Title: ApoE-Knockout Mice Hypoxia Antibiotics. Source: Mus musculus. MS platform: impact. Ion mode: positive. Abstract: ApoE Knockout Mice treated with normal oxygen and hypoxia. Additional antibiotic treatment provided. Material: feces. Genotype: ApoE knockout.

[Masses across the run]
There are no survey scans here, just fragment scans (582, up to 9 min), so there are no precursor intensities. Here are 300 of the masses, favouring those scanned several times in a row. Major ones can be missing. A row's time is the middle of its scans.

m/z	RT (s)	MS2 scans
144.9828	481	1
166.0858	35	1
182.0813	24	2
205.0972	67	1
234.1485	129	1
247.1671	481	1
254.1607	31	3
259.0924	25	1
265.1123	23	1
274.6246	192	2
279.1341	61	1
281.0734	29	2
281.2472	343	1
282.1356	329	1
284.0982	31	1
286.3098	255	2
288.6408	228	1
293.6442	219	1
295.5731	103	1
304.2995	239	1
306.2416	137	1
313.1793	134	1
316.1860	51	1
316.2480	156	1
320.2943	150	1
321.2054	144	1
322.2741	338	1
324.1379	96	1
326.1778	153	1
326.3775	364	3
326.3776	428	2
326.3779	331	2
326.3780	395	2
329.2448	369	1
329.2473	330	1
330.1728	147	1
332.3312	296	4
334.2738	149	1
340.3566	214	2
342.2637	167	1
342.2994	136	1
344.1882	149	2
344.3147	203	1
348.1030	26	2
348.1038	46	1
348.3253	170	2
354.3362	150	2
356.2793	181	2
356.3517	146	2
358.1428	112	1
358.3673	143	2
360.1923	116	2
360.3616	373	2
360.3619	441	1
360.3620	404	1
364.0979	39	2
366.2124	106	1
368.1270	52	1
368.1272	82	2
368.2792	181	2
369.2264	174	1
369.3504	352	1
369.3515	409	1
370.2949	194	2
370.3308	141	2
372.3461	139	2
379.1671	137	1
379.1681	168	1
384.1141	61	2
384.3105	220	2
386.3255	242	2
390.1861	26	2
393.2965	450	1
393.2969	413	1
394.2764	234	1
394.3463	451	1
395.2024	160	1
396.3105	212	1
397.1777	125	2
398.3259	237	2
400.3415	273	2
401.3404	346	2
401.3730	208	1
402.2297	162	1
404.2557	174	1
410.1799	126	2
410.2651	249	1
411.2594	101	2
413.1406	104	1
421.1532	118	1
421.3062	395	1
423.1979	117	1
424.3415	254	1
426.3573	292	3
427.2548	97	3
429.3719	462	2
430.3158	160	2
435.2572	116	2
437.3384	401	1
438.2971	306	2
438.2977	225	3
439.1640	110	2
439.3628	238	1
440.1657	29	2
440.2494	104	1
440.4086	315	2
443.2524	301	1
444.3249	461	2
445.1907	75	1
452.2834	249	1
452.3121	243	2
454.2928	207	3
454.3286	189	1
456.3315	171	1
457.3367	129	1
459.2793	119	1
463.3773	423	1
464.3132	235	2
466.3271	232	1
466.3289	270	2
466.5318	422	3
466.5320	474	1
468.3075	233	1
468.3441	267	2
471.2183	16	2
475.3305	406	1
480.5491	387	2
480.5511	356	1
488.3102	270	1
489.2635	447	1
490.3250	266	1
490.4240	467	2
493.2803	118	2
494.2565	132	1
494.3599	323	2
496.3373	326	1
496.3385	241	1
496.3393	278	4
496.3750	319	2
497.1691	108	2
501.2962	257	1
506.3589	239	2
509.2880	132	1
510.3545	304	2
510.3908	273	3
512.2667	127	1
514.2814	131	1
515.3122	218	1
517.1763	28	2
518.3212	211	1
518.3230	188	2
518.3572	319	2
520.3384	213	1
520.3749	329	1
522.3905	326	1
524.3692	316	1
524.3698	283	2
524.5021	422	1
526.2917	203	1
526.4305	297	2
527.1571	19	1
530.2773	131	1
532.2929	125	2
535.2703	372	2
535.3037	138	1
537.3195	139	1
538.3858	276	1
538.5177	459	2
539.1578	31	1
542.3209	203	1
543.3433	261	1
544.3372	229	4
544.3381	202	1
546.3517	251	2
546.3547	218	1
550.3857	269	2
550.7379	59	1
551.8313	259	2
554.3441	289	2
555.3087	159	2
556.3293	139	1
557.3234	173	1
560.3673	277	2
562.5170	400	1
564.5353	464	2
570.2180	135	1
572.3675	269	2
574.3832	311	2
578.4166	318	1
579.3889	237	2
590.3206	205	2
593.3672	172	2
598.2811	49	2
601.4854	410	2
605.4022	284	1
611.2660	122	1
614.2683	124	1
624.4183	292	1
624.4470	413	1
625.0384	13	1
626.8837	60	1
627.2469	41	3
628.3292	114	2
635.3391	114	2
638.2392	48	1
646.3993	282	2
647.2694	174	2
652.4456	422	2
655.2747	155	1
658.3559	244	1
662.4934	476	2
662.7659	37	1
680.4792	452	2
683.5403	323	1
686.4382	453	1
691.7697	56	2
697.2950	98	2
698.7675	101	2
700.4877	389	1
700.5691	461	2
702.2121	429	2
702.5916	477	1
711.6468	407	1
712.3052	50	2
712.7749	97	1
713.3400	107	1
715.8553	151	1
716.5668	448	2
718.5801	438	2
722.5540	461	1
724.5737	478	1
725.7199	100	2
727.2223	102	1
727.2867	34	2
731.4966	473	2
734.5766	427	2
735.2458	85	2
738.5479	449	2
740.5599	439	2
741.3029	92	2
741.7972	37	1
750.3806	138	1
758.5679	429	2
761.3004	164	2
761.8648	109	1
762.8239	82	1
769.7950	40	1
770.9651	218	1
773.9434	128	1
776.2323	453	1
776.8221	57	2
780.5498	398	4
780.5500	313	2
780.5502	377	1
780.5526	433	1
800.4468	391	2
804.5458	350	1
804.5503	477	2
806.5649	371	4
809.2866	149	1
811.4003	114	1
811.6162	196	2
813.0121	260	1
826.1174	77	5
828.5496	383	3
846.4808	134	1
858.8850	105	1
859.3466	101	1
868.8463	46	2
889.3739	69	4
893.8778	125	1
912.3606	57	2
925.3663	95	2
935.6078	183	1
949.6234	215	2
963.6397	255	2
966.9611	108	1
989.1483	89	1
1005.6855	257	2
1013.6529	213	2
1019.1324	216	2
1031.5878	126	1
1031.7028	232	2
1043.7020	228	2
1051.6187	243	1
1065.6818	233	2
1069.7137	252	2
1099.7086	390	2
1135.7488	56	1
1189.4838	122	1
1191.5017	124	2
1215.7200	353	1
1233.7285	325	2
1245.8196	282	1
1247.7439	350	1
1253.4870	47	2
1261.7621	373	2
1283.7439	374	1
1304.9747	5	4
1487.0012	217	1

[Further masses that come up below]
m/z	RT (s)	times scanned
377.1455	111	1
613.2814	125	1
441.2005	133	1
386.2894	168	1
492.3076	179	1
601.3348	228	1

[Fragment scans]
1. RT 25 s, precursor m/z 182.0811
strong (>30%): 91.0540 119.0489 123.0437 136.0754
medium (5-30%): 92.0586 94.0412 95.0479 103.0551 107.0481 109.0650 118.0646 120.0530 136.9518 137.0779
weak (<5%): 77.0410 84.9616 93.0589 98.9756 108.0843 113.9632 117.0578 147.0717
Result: Formula C9H11NO3, ion [M+H]+. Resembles Tyrosine (NC(Cc1ccc(O)cc1)C(=O)O) but not peak for peak; possibly an isomer. The spectrum does not separate it from 3-Hydroxyphenylalanine (NC(Cc1cccc(O)c1)C(=O)O). Compound class: Organic acids and derivatives > Carboxylic acids and derivatives.
Annotated peaks: 91.0540 C7H7+ (loss of C2H5NO3); 107.0481 C7H7O+ (loss of C2H5NO2); 119.0489 C8H7O+ (loss of CH5NO2); 123.0437 C7H7O2+ (loss of C2H5NO); 136.0754 C8H10NO+ (loss of CH2O2)

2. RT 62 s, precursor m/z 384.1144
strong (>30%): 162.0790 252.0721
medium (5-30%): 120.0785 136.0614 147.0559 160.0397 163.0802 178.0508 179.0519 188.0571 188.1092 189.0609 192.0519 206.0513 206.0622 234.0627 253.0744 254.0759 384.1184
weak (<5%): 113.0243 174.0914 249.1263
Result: Tentative: S-N6-succinyladenosine (C14H17N5O8, [M+H]+), O=C(O)CC(Nc1ncnc2c1ncn2C1OC(CO)C(O)C1O)C(=O)O, or a close isomer. (Nucleosides, nucleotides, and analogues > Purine nucleosides).
Annotated peaks: 136.0614 C5H6N5+; 162.0790 C9H10N2O+•; 188.0571 C8H6N5O+; 192.0519 C7H6N5O2+; 234.0627 C9H8N5O3+; 252.0721 C9H10N5O4+; 384.1184 precursor

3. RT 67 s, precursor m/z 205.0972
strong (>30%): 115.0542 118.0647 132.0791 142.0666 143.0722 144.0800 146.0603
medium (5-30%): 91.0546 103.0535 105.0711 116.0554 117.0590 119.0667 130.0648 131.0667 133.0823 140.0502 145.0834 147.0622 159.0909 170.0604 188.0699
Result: Level 3: C11H12N2O2 | [M+H]+ | Tryptophan or isomer | NC(Cc1c[nH]c2ccccc12)C(=O)O.
Annotated peaks: 91.0546 C7H7+; 103.0535 C8H7+; 115.0542 C9H7+ (loss of C2H6N2O2); 118.0647 C8H8N+ (loss of C3H5NO2); 130.0648 C9H8N+ (loss of C2H5NO2); 140.0502 C10H6N+; 143.0722 C10H9N+•; 144.0800 C10H10N+ (loss of CH3NO2); 146.0603 C9H8NO+ (loss of C2H5NO); 159.0909 C10H11N2+ (loss of CH2O2); 170.0604 C11H8NO+ (loss of H2O + NH3)

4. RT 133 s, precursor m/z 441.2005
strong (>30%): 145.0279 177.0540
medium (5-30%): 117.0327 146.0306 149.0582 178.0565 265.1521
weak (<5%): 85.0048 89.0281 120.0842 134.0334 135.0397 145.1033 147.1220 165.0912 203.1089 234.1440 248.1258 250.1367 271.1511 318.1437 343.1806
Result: [M+H]+ of C24H28N2O6; probably Diferuloyl putrescine, COc1cc(C=CC(=O)NCCCCNC(=O)C=Cc2ccc(O)c(OC)c2)ccc1O or a near isomer. This scan alone may not settle the call. Confidence 0.71.
Ranked candidates for C24H28N2O6 [M+H]+: Diferuloyl putrescine, COc1cc(C=CC(=O)NCCCCNC(=O)C=Cc2ccc(O)c(OC)c2)ccc1O (40%); COc1ccc(C=CC(=O)NCCCCNC(=O)C=Cc2ccc(OC)c(O)c2)cc1O (11%); not listed (49%)
Annotated peaks: 117.0327 C8H5O+; 145.0279 C9H5O2+; 165.0912 C10H13O2+; 177.0540 C10H9O3+

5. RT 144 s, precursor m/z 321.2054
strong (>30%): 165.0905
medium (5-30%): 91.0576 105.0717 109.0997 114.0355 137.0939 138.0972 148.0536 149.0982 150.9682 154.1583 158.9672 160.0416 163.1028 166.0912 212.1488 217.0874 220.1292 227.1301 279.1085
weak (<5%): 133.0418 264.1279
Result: [M+H]+ of C19H28O4; best candidate, uncertain: 5'-Carboxy-alpha-chromanol, Cc1c(C)c2c(c(C)c1O)CCC(C)(CCCC(C)C(=O)O)O2. Confidence 0.67.
Ranked candidates for C19H28O4 [M+H]+: 5'-Carboxy-alpha-chromanol, Cc1c(C)c2c(c(C)c1O)CCC(C)(CCCC(C)C(=O)O)O2 (67%); Cc1c(C)c2c(c(C)c1O)CCC(C)(CCC(=O)OC(C)C)O2 (9%); CCCCCCC1(C(=O)O)CCc2c(C)c(O)c(C)c(C)c2O1 (4%); not listed (20%)
Annotated peaks: 165.0905 C10H13O2+

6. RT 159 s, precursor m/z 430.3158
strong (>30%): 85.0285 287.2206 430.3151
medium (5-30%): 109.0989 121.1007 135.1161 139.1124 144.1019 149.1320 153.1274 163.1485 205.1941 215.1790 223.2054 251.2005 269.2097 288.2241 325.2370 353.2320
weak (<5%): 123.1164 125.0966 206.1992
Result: acylcarnitine; CAR 16:1;O2; C23H43NO6; [M+H]+. Only the carbons, unsaturation and extra oxygens of the chain are known.
Annotated peaks: 85.0285 C4H5O2+; 121.1007 C9H13+; 123.1164 C9H15+; 125.0966 C8H13O+; 135.1161 C10H15+; 139.1124 C9H15O+; 144.1019 C7H14NO2+; 149.1320 C11H17+; 153.1274 C10H17O+; 163.1485 C12H19+; 205.1941 C15H25+; 215.1790 C16H23+; 223.2054 C15H27O+; 251.2005 C16H27O2+; 269.2097 C16H29O3+; 287.2206 C16H31O4+; 325.2370 C19H33O4+; 353.2320 C20H33O5+; 430.3151 precursor

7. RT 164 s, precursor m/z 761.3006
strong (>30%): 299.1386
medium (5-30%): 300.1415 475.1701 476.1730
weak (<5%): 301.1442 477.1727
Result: Tentatively Bilirubin glucuronide, C=CC1=C(C)C(=Cc2[nH]c(Cc3[nH]c(C=C4NC(=O)C(C)=C4C=C)c(C)c3CCC(=O)O)c(CCC(=O)OC3OC(C(=O)O)C(O)C(O)C3O)c2C)NC1=O or a related isomer (C39H44N4O12, [M+H]+). Confidence 0.53. Likely class: Tetrapyrroles and derivatives.
Ranked candidates for C39H44N4O12 [M+H]+: Bilirubin glucuronide, C=CC1=C(C)C(=Cc2[nH]c(Cc3[nH]c(C=C4NC(=O)C(C)=C4C=C)c(C)c3CCC(=O)O)c(CCC(=O)OC3OC(C(=O)O)C(O)C(O)C3O)c2C)NC1=O (23%); mono(glucosyluronic acid)bilirubin, C=CC1=C(C)C(=Cc2[nH]c(Cc3[nH]c(C=C4NC(=O)C(C)=C4C=C)c(C)c3CCC(=O)OC3OC(C(=O)O)C(O)C(O)C3O)c(CCC(=O)O)c2C)NC1=O (21%); C=CC1=C(C)C(=Cc2[nH]c(Cc3[nH]c(C=C4NC(=O)C(C)=C4C=C)c(C)c3CCC(=O)O)c(CCC(=O)OC3C(O)C(O)OC(C(=O)O)C3O)c2C)NC1=O (3%); C=CC1=C(C)C(=Cc2[nH]c(Cc3[nH]c(C=C4NC(=O)C(C)=C4C=C)c(C)c3CCC(=O)O)c(CCC(=O)OC3C(O)OC(C(=O)O)C(O)C3O)c2C)NC1=O (3%); not listed (50%)
Annotated peaks: 299.1386 C17H19N2O3+; 475.1701 C23H27N2O9+

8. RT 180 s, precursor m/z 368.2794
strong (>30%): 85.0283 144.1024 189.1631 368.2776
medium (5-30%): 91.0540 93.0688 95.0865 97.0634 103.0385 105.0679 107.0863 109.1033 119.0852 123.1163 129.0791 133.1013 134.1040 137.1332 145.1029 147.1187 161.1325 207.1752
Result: Fragments are those of a acylcarnitine. Mass fits CAR 14:2, C21H37NO4, as [M+H]+.
Annotated peaks: 85.0283 C4H5O2+; 91.0540 C7H7+; 93.0688 C7H9+; 103.0385 C4H7O3+; 107.0863 C8H11+; 119.0852 C9H11+; 123.1163 C9H15+; 133.1013 C10H13+; 137.1332 C10H17+; 144.1024 C7H14NO2+; 161.1325 C12H17+; 189.1631 C14H21+; 207.1752 C14H23O+; 368.2776 precursor

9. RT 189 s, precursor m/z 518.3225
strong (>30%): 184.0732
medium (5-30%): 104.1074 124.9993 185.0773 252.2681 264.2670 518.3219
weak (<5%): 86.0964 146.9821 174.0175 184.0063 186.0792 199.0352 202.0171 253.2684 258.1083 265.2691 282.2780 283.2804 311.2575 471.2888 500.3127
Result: LPC 18:3, C26H48NO7P, [M+H]+; lysophosphatidylcholine by its class-specific fragments.
Annotated peaks: 104.1074 C5H14NO+; 124.9993 C2H6O4P+; 184.0732 C5H15NO4P+; 252.2681 C17H34N+; 264.2670 C18H34N+; 500.3127 C26H47NO6P+ (loss of H2O); 518.3219 precursor

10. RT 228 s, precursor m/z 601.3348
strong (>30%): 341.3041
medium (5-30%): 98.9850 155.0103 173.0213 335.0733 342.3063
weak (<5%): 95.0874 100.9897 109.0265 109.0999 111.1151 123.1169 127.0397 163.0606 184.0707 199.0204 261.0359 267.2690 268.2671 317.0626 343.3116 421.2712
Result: Probably LPI 18:0, C27H53O12P, as [M+H]+. Confidence 0.76.
Annotated peaks: 98.9850 H4O4P+; 155.0103 C3H8O5P+; 173.0213 C3H10O6P+; 261.0359 C6H14O9P+; 335.0733 C9H20O11P+; 341.3041 C21H41O3+

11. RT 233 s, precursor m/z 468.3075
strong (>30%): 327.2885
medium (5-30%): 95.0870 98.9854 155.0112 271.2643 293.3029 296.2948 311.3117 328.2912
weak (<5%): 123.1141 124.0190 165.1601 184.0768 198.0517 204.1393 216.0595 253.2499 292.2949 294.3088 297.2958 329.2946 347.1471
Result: Fragments are those of a lysophosphatidylethanolamine. Mass fits LPE 17:0, C22H46NO7P, as [M+H]+. Branching and the place of the chain on the backbone are not determined.
Annotated peaks: 155.0112 C3H8O5P+; 198.0517 C5H13NO5P+; 271.2643 C17H35O2+; 296.2948 C19H38NO+; 327.2885 C20H39O3+

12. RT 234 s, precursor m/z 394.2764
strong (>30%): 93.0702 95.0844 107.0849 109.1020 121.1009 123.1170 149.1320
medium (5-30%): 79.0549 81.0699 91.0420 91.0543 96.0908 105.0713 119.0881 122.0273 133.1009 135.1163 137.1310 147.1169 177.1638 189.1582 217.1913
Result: [M+H]+ of C23H39NO2S; best candidate, uncertain: S-geranylgeranyl-cysteine, CC(C)=CCCC(C)=CCCC(C)=CCCC(C)=CCSCC(N)C(=O)O. Confidence 0.54. Likely class: Prenol lipids.
Ranked candidates for C23H39NO2S [M+H]+: S-geranylgeranyl-cysteine, CC(C)=CCCC(C)=CCCC(C)=CCCC(C)=CCSCC(N)C(=O)O (54%); CC(C)=CCCC(C)=CCC(C=C(C)CCC=C(C)C)SCC(N)C(=O)O (6%); CC(C)=CCCC(C)=CCCC(C)=CCCC(C)=CCNC(CS)C(=O)O (5%); CC(C)=CCCC(C)=CCCC(C)=CCCC(C)=CCOC(=O)C(N)CS (3%); not listed (32%)
Annotated peaks: 79.0549 C6H7+; 81.0699 C6H9+; 91.0420 C6H5N+•; 91.0543 C7H7+; 93.0702 C7H9+; 107.0849 C8H11+; 109.1020 C8H13+; 119.0881 C6H15S+; 121.1009 C9H13+; 122.0273 C3H8NO2S+; 123.1170 C9H15+; 133.1009 C10H13+; 135.1163 C10H15+; 147.1169 C11H15+; 149.1320 C11H17+; 177.1638 C13H21+

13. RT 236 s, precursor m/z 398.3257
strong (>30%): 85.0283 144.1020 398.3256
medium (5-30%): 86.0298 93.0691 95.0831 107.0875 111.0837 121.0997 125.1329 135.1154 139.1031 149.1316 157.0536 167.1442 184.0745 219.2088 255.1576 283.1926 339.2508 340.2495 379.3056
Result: Fragments are those of a acylcarnitine. Mass fits CAR 16:1, C23H43NO4, as [M+H]+. The chain is known only by its carbons and double bonds.
Annotated peaks: 85.0283 C4H5O2+; 93.0691 C7H9+; 125.1329 C9H17+; 144.1020 C7H14NO2+; 149.1316 C11H17+; 255.1576 C14H23O4+; 339.2508 C20H35O4+ (loss of C3H9N); 340.2495 C19H34NO4+ (loss of C4H10); 398.3256 precursor

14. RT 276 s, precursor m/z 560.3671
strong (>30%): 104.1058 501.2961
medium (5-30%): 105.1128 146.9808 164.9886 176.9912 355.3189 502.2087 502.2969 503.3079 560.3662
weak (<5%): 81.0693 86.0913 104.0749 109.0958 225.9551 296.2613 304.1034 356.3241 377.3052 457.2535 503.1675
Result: A weak lead: LPC 19:0, C27H56NO7P, [M+Na]+. Confidence 0.54.
Annotated peaks: 146.9808 C2H5NaO4P+; 176.9912 C3H7NaO5P+; 355.3189 C22H43O3+; 501.2961 C24H47NaO7P+ (loss of C3H9N); 503.3079 C24H49NaO7P+ (loss of C3H7N); 560.3662 precursor

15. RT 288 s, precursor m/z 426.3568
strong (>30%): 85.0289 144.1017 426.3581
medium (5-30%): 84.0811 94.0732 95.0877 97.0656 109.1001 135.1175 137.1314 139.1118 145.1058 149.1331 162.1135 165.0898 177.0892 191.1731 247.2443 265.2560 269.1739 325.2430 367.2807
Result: CAR 18:1, C25H47NO4, [M+H]+; acylcarnitine by its class-specific fragments.
Annotated peaks: 84.0811 C5H10N+; 85.0289 C4H5O2+; 97.0656 C6H9O+; 109.1001 C8H13+; 135.1175 C10H15+; 137.1314 C10H17+; 139.1118 C9H15O+; 144.1017 C7H14NO2+; 149.1331 C11H17+; 165.0898 C10H13O2+; 269.1739 C15H25O4+; 426.3581 precursor

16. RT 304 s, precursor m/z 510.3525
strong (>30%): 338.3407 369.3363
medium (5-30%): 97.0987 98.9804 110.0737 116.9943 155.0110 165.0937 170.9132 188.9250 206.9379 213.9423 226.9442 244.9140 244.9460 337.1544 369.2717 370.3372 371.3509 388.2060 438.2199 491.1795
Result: [M+H]+ of LPE 20:0, C25H52NO7P (rule-based lipid annotation).
Annotated peaks: 155.0110 C3H8O5P+; 338.3407 C22H44NO+; 369.3363 C23H45O3+; 371.3509 C23H47O3+

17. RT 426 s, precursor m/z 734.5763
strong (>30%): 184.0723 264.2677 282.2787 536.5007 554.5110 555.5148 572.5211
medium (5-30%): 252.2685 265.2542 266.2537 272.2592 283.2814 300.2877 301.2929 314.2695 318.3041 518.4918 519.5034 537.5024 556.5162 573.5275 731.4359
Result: Level 3: C40H79NO10 | [M+H]+ | HexCer 34:0;O4 or isomer. (hexosylceramide).
Annotated peaks: 264.2677 C18H34N+; 272.2592 C16H34NO2+; 282.2787 C18H36NO+; 300.2877 C18H38NO2+; 314.2695 C18H36NO3+; 536.5007 C34H66NO3+; 554.5110 C34H68NO4+; 555.5148 C38H67O2+; 572.5211 C34H70NO5+

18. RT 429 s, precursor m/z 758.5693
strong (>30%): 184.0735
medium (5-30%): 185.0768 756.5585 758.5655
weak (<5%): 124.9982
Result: Lipid PC 34:2 (C42H80NO8P, [M+H]+); chains and positions are not fixed. Confidence 0.96.
Annotated peaks: 184.0735 C5H15NO4P+

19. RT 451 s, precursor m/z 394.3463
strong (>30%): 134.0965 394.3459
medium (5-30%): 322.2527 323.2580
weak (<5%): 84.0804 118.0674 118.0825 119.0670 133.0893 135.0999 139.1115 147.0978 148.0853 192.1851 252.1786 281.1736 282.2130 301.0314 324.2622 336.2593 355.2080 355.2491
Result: [M+H]+ of C28H43N; probably DODPA, CC(C)(C)CC(C)(C)c1ccc(Nc2ccc(C(C)(C)CC(C)(C)C)cc2)cc1 or a near isomer. Confidence 0.76. Likely class: Benzene and substituted derivatives. This scan alone may not settle the call.
Ranked candidates for C28H43N [M+H]+: DODPA, CC(C)(C)CC(C)(C)c1ccc(Nc2ccc(C(C)(C)CC(C)(C)C)cc2)cc1 (43%); CCCCCC(C)(C)c1ccc(Nc2ccc(C(C)(C)CCCCC)cc2)cc1 (12%); CCC(C)(C)C(C)(C)c1ccc(Nc2ccc(C(C)(C)C(C)(C)CC)cc2)cc1 (4%); CCCC(C)C(C)(C)c1ccc(Nc2ccc(C(C)(C)C(C)CCC)cc2)cc1 (3%); not listed (38%)
Annotated peaks: 84.0804 C5H10N+; 134.0965 C9H12N+; 322.2527 C23H32N+ (loss of C5H12); 394.3459 precursor

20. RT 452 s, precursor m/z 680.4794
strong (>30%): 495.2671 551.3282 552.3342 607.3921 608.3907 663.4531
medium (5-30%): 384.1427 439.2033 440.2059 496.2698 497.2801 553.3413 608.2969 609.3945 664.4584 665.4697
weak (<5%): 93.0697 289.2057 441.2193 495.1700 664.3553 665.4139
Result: Likely Tris(2,4-di-tert-butylphenyl)phosphate, CC(C)(C)c1ccc(OP(=O)(Oc2ccc(C(C)(C)C)cc2C(C)(C)C)Oc2ccc(C(C)(C)C)cc2C(C)(C)C)c(C(C)(C)C)c1 (C42H63O4P, [M+NH4]+). Confidence 0.79.
Ranked candidates for C42H63O4P [M+NH4]+: Tris(2,4-di-tert-butylphenyl)phosphate, CC(C)(C)c1ccc(OP(=O)(Oc2ccc(C(C)(C)C)cc2C(C)(C)C)Oc2ccc(C(C)(C)C)cc2C(C)(C)C)c(C(C)(C)C)c1 (79%); not listed (21%)
Annotated peaks: 93.0697 C7H9+; 439.2033 C26H32O4P+; 441.2193 C26H34O4P+; 495.2671 C30H40O4P+; 497.2801 C30H42O4P+; 551.3282 C34H48O4P+; 553.3413 C34H50O4P+; 607.3921 C38H56O4P+ (loss of C4H11N); 663.4531 C42H64O4P+ (loss of NH3); 664.4584 C42H65O4P+•

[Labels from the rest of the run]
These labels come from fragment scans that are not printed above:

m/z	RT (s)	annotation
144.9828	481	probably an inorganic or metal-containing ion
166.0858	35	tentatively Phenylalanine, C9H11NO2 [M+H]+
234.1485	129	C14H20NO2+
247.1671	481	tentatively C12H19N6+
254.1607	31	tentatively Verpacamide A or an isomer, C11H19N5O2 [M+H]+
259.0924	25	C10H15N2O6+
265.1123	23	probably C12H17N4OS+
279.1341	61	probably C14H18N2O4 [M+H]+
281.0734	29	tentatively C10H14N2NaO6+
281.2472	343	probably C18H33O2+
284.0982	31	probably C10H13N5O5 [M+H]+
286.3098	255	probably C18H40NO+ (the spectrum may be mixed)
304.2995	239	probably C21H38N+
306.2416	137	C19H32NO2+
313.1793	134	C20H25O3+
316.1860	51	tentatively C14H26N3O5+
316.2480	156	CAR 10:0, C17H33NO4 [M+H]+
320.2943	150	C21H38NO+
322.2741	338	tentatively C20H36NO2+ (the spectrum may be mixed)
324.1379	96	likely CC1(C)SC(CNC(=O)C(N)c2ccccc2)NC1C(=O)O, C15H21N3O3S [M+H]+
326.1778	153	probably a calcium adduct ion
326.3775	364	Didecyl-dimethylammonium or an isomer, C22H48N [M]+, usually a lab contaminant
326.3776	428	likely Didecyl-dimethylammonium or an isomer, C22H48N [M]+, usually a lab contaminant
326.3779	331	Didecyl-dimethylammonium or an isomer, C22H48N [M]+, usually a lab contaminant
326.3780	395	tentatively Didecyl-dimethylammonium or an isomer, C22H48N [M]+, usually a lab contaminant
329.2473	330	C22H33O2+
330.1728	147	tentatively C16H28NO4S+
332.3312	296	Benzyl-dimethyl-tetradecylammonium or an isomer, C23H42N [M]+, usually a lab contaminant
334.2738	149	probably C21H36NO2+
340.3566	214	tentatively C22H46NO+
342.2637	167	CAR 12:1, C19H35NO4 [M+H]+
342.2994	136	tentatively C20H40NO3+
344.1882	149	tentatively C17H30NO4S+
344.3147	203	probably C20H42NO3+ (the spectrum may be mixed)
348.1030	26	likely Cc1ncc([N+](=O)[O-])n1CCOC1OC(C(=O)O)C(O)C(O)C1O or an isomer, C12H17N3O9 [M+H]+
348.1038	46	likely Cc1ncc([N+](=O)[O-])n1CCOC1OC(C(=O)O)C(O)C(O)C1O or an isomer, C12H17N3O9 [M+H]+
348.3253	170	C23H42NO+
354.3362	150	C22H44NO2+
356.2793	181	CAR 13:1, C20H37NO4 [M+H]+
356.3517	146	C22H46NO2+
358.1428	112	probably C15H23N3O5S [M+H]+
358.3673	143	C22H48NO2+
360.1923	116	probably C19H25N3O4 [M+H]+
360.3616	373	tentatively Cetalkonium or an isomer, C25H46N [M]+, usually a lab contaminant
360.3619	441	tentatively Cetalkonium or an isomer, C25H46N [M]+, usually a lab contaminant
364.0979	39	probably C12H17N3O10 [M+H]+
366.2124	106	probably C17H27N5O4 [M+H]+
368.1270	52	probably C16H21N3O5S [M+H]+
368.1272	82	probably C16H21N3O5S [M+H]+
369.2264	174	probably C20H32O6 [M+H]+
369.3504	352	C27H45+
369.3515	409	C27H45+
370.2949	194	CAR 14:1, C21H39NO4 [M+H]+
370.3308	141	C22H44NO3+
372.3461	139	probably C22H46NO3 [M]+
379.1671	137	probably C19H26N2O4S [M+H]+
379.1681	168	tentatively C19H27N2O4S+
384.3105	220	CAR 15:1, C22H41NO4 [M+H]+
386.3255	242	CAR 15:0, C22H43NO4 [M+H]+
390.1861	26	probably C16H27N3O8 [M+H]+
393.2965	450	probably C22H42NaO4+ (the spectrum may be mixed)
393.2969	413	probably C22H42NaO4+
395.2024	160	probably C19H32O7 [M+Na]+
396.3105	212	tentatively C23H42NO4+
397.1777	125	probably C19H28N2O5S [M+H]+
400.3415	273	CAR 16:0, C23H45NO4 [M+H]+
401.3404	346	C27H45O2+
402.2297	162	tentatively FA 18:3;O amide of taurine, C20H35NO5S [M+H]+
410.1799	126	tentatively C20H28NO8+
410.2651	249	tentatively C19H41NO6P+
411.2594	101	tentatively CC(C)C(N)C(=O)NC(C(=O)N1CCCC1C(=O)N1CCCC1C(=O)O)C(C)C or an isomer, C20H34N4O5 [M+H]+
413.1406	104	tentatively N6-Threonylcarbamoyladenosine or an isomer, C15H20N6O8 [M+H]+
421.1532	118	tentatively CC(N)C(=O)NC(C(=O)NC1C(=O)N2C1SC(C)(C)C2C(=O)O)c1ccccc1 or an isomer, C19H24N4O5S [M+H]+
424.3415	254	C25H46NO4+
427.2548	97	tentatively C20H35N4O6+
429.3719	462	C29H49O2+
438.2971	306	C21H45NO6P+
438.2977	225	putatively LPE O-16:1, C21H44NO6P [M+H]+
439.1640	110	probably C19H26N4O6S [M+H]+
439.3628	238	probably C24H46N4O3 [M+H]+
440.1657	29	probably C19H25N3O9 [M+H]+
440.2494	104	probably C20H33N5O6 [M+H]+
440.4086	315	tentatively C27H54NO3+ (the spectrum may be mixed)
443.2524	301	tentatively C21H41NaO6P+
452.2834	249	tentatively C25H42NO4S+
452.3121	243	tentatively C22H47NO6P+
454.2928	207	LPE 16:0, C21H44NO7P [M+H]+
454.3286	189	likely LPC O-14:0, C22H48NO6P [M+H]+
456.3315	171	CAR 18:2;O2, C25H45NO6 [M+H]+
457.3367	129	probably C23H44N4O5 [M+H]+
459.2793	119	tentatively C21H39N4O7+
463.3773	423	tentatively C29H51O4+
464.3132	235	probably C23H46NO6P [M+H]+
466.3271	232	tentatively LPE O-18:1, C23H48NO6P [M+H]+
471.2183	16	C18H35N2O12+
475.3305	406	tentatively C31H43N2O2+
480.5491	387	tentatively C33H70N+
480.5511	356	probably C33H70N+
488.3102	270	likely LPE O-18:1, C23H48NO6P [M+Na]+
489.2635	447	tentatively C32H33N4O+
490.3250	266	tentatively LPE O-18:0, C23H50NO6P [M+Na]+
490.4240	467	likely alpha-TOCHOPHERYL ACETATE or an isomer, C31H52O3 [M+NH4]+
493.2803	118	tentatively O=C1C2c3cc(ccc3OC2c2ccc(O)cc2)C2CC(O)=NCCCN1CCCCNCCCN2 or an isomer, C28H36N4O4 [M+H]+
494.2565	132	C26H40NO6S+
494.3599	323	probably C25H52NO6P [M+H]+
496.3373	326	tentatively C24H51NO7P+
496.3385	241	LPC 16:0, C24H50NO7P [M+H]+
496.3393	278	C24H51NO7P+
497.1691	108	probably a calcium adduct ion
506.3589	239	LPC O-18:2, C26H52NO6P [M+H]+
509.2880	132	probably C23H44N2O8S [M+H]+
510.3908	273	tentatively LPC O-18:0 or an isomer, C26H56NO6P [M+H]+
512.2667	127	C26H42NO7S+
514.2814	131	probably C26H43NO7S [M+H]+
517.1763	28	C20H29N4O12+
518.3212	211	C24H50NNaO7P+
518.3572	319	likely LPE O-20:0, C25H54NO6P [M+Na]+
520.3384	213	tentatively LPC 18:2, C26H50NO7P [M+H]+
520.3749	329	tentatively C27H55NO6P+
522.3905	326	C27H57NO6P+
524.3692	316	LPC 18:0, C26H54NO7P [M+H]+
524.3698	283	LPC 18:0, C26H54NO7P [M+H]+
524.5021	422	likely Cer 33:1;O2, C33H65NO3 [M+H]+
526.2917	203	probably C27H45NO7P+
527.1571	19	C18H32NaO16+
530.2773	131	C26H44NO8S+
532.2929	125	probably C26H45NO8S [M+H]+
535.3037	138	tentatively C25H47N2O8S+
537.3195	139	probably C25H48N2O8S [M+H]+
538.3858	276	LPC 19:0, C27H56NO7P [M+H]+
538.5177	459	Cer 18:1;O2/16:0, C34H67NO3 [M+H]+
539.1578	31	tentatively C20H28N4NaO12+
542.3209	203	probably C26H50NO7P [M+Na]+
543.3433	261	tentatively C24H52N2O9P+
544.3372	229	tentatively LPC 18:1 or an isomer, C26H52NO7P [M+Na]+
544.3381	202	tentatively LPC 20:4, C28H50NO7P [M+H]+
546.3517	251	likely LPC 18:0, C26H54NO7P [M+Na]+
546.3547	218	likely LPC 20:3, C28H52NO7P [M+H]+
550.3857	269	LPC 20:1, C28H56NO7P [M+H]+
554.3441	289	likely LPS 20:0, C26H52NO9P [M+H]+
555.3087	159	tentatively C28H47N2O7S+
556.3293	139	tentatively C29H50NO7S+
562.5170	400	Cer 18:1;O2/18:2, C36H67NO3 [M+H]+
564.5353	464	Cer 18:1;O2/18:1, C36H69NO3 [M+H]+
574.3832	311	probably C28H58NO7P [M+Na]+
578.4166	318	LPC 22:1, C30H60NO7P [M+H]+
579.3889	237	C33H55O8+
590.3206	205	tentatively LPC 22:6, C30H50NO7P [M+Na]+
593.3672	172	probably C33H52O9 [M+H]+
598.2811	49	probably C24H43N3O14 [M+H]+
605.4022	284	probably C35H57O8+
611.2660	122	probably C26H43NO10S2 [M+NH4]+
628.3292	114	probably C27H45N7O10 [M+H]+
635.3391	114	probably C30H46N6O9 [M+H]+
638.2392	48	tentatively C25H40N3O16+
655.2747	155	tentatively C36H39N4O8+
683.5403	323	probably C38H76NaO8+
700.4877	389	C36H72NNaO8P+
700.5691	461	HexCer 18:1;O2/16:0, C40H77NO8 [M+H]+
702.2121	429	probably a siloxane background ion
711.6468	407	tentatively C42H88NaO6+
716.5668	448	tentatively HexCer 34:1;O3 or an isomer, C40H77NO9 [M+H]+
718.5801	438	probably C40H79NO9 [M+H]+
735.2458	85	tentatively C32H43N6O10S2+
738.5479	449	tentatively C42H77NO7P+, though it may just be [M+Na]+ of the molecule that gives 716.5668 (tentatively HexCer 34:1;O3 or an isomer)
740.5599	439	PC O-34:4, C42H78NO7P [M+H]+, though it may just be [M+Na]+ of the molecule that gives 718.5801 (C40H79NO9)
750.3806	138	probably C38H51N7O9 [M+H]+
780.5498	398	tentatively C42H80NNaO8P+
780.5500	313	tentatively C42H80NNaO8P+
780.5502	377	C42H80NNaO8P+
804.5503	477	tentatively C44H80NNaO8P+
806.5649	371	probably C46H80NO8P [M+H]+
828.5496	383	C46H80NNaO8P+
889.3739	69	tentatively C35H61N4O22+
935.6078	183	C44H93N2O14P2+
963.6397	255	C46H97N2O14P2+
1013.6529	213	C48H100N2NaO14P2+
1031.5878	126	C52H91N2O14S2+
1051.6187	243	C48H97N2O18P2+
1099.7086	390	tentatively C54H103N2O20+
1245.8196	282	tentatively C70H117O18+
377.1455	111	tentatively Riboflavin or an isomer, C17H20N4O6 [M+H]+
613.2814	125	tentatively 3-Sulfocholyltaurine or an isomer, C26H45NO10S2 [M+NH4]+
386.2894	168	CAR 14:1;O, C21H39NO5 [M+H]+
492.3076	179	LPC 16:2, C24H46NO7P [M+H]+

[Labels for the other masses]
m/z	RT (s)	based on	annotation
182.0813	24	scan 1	tentatively Tyrosine or an isomer, C9H11NO3 [M+H]+
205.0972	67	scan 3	tentatively Tryptophan or an isomer, C11H12N2O2 [M+H]+
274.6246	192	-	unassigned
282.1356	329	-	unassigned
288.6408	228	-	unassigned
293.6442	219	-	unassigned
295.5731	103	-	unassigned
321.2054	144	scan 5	tentatively 5'-Carboxy-alpha-chromanol, C19H28O4 [M+H]+
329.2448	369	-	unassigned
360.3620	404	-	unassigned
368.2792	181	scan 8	CAR 14:2, C21H37NO4 [M+H]+
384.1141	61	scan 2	tentatively S-N6-succinyladenosine or an isomer, C14H17N5O8 [M+H]+
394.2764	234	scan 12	tentatively S-geranylgeranyl-cysteine, C23H39NO2S [M+H]+
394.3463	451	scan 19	likely DODPA or an isomer, C28H43N [M+H]+, usually a lab contaminant
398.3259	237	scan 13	CAR 16:1, C23H43NO4 [M+H]+
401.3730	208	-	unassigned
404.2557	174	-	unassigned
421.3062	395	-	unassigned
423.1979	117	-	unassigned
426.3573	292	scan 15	CAR 18:1, C25H47NO4 [M+H]+
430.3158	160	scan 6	CAR 16:1;O2, C23H43NO6 [M+H]+
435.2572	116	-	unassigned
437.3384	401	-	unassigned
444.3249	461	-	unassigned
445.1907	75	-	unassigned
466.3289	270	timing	probably [M+H]+ of the molecule that gives 488.3102 (likely LPE O-18:1)
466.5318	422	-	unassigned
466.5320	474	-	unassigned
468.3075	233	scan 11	LPE 17:0, C22H46NO7P [M+H]+
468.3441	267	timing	probably [M+H]+ of the molecule that gives 490.3250 (tentatively LPE O-18:0)
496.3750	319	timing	probably [M+H]+ of the molecule that gives 518.3572 (likely LPE O-20:0)
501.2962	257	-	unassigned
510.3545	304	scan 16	LPE 20:0, C25H52NO7P [M+H]+
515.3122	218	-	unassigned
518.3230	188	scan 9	LPC 18:3, C26H48NO7P [M+H]+
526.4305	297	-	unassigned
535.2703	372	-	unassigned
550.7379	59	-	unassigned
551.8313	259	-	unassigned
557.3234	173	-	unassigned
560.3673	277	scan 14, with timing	probably [M+Na]+ of the molecule that gives 538.3858 (LPC 19:0)
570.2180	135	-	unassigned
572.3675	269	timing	probably [M+Na]+ of the molecule that gives 550.3857 (LPC 20:1)
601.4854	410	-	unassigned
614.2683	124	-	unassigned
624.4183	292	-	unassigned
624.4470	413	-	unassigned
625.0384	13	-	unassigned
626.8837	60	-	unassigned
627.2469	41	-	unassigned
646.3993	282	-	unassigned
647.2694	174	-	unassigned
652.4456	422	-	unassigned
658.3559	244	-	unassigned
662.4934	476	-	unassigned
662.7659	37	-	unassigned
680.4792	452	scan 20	likely Tris(2,4-di-tert-butylphenyl)phosphate, C42H63O4P [M+NH4]+, usually a lab contaminant
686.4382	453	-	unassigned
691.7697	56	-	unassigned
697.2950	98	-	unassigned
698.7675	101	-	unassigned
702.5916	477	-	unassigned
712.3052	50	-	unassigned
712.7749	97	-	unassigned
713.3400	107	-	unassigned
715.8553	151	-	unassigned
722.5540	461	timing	probably [M+Na]+ of the molecule that gives 700.5691 (HexCer 18:1;O2/16:0)
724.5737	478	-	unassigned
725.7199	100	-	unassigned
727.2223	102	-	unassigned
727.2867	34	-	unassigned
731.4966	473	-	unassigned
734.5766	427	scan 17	tentatively HexCer 34:0;O4 or an isomer, C40H79NO10 [M+H]+
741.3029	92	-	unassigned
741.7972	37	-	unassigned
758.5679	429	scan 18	PC 34:2, C42H80NO8P [M+H]+
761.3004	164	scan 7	tentatively Bilirubin glucuronide or an isomer, C39H44N4O12 [M+H]+
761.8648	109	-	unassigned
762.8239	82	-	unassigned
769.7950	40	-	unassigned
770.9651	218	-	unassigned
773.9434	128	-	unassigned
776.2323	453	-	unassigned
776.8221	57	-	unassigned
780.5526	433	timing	probably [M+Na]+ of the molecule that gives 758.5679 (PC 34:2)
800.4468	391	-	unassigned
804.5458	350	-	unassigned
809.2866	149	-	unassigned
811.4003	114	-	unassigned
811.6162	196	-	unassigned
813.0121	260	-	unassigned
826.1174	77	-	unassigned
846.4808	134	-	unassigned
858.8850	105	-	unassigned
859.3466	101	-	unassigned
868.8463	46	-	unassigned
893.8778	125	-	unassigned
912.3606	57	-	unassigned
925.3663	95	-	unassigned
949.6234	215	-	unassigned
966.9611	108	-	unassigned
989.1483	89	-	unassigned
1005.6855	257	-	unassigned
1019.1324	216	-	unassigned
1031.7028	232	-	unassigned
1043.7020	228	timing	probably [2M+H]+ of the molecule that gives 544.3372 (tentatively LPC 18:1 or an isomer)
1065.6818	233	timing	probably [2M+Na]+ of the molecule that gives 544.3372 (tentatively LPC 18:1 or an isomer)
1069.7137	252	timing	probably [2M+Na]+ of the molecule that gives 546.3517 (likely LPC 18:0)
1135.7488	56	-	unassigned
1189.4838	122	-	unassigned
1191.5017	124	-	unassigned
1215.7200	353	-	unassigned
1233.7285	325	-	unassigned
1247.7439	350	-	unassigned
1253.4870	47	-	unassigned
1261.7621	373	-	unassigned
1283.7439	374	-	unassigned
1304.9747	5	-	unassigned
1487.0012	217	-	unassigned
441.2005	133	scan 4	likely Diferuloyl putrescine or an isomer, C24H28N2O6 [M+H]+
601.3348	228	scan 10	likely LPI 18:0, C27H53O12P [M+H]+

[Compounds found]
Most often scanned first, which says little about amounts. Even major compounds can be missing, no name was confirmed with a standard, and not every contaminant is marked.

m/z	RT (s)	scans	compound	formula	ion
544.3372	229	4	tentatively LPC 18:1 or an isomer	C26H52NO7P	[M+Na]+
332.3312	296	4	Benzyl-dimethyl-tetradecylammonium or an isomer, usually a lab contaminant	C23H42N	[M]+
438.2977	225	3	putatively LPE O-16:1	C21H44NO6P	[M+H]+
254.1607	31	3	tentatively Verpacamide A or an isomer	C11H19N5O2	[M+H]+
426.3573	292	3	CAR 18:1	C25H47NO4	[M+H]+
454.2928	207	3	LPE 16:0	C21H44NO7P	[M+H]+
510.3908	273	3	tentatively LPC O-18:0 or an isomer	C26H56NO6P	[M+H]+
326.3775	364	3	Didecyl-dimethylammonium or an isomer, usually a lab contaminant	C22H48N	[M]+
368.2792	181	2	CAR 14:2	C21H37NO4	[M+H]+
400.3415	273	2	CAR 16:0	C23H45NO4	[M+H]+
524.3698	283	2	LPC 18:0	C26H54NO7P	[M+H]+
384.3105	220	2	CAR 15:1	C22H41NO4	[M+H]+
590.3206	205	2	tentatively LPC 22:6	C30H50NO7P	[M+Na]+
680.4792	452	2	likely Tris(2,4-di-tert-butylphenyl)phosphate, usually a lab contaminant	C42H63O4P	[M+NH4]+
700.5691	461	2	HexCer 18:1;O2/16:0	C40H77NO8	[M+H]+
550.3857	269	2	LPC 20:1	C28H56NO7P	[M+H]+
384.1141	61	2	tentatively S-N6-succinyladenosine or an isomer	C14H17N5O8	[M+H]+
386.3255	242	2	CAR 15:0	C22H43NO4	[M+H]+
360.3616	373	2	tentatively Cetalkonium or an isomer, usually a lab contaminant	C25H46N	[M]+
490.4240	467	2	likely alpha-TOCHOPHERYL ACETATE or an isomer	C31H52O3	[M+NH4]+
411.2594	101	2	tentatively CC(C)C(N)C(=O)NC(C(=O)N1CCCC1C(=O)N1CCCC1C(=O)O)C(C)C or an isomer	C20H34N4O5	[M+H]+
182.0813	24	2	tentatively Tyrosine or an isomer	C9H11NO3	[M+H]+
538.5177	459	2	Cer 18:1;O2/16:0	C34H67NO3	[M+H]+
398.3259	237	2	CAR 16:1	C23H43NO4	[M+H]+
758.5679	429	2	PC 34:2	C42H80NO8P	[M+H]+
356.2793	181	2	CAR 13:1	C20H37NO4	[M+H]+
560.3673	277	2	LPC 19:0	C27H56NO7P	probably [M+Na]+
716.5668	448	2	tentatively HexCer 34:1;O3 or an isomer	C40H77NO9	[M+H]+
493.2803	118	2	tentatively O=C1C2c3cc(ccc3OC2c2ccc(O)cc2)C2CC(O)=NCCCN1CCCCNCCCN2 or an isomer	C28H36N4O4	[M+H]+
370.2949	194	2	CAR 14:1	C21H39NO4	[M+H]+
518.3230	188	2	LPC 18:3	C26H48NO7P	[M+H]+
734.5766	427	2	tentatively HexCer 34:0;O4 or an isomer	C40H79NO10	[M+H]+
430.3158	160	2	CAR 16:1;O2	C23H43NO6	[M+H]+
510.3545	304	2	LPE 20:0	C25H52NO7P	[M+H]+
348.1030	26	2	likely Cc1ncc([N+](=O)[O-])n1CCOC1OC(C(=O)O)C(O)C(O)C1O or an isomer	C12H17N3O9	[M+H]+
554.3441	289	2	likely LPS 20:0	C26H52NO9P	[M+H]+
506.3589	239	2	LPC O-18:2	C26H52NO6P	[M+H]+
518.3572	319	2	likely LPE O-20:0	C25H54NO6P	[M+Na]+
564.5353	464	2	Cer 18:1;O2/18:1	C36H69NO3	[M+H]+
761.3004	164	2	tentatively Bilirubin glucuronide or an isomer	C39H44N4O12	[M+H]+
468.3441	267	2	tentatively LPE O-18:0	C23H50NO6P	probably [M+H]+
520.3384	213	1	tentatively LPC 18:2	C26H50NO7P	[M+H]+
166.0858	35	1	tentatively Phenylalanine	C9H11NO2	[M+H]+
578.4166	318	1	LPC 22:1	C30H60NO7P	[M+H]+
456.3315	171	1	CAR 18:2;O2	C25H45NO6	[M+H]+
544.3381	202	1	tentatively LPC 20:4	C28H50NO7P	[M+H]+
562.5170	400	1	Cer 18:1;O2/18:2	C36H67NO3	[M+H]+
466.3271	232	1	tentatively LPE O-18:1	C23H48NO6P	[M+H]+
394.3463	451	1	likely DODPA or an isomer, usually a lab contaminant	C28H43N	[M+H]+
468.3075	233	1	LPE 17:0	C22H46NO7P	[M+H]+
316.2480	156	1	CAR 10:0	C17H33NO4	[M+H]+
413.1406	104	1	tentatively N6-Threonylcarbamoyladenosine or an isomer	C15H20N6O8	[M+H]+
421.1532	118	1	tentatively CC(N)C(=O)NC(C(=O)NC1C(=O)N2C1SC(C)(C)C2C(=O)O)c1ccccc1 or an isomer	C19H24N4O5S	[M+H]+
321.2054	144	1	tentatively 5'-Carboxy-alpha-chromanol	C19H28O4	[M+H]+
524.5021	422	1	likely Cer 33:1;O2	C33H65NO3	[M+H]+
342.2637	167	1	CAR 12:1	C19H35NO4	[M+H]+
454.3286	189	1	likely LPC O-14:0	C22H48NO6P	[M+H]+
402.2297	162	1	tentatively FA 18:3;O amide of taurine	C20H35NO5S	[M+H]+
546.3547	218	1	likely LPC 20:3	C28H52NO7P	[M+H]+
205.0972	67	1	tentatively Tryptophan or an isomer	C11H12N2O2	[M+H]+
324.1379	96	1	likely CC1(C)SC(CNC(=O)C(N)c2ccccc2)NC1C(=O)O	C15H21N3O3S	[M+H]+
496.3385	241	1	LPC 16:0	C24H50NO7P	[M+H]+
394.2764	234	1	tentatively S-geranylgeranyl-cysteine	C23H39NO2S	[M+H]+
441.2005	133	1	likely Diferuloyl putrescine or an isomer	C24H28N2O6	[M+H]+
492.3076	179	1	LPC 16:2	C24H46NO7P	[M+H]+
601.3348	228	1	likely LPI 18:0	C27H53O12P	[M+H]+
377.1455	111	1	tentatively Riboflavin or an isomer	C17H20N4O6	[M+H]+
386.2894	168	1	CAR 14:1;O	C21H39NO5	[M+H]+
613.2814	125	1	tentatively 3-Sulfocholyltaurine or an isomer	C26H45NO10S2	[M+NH4]+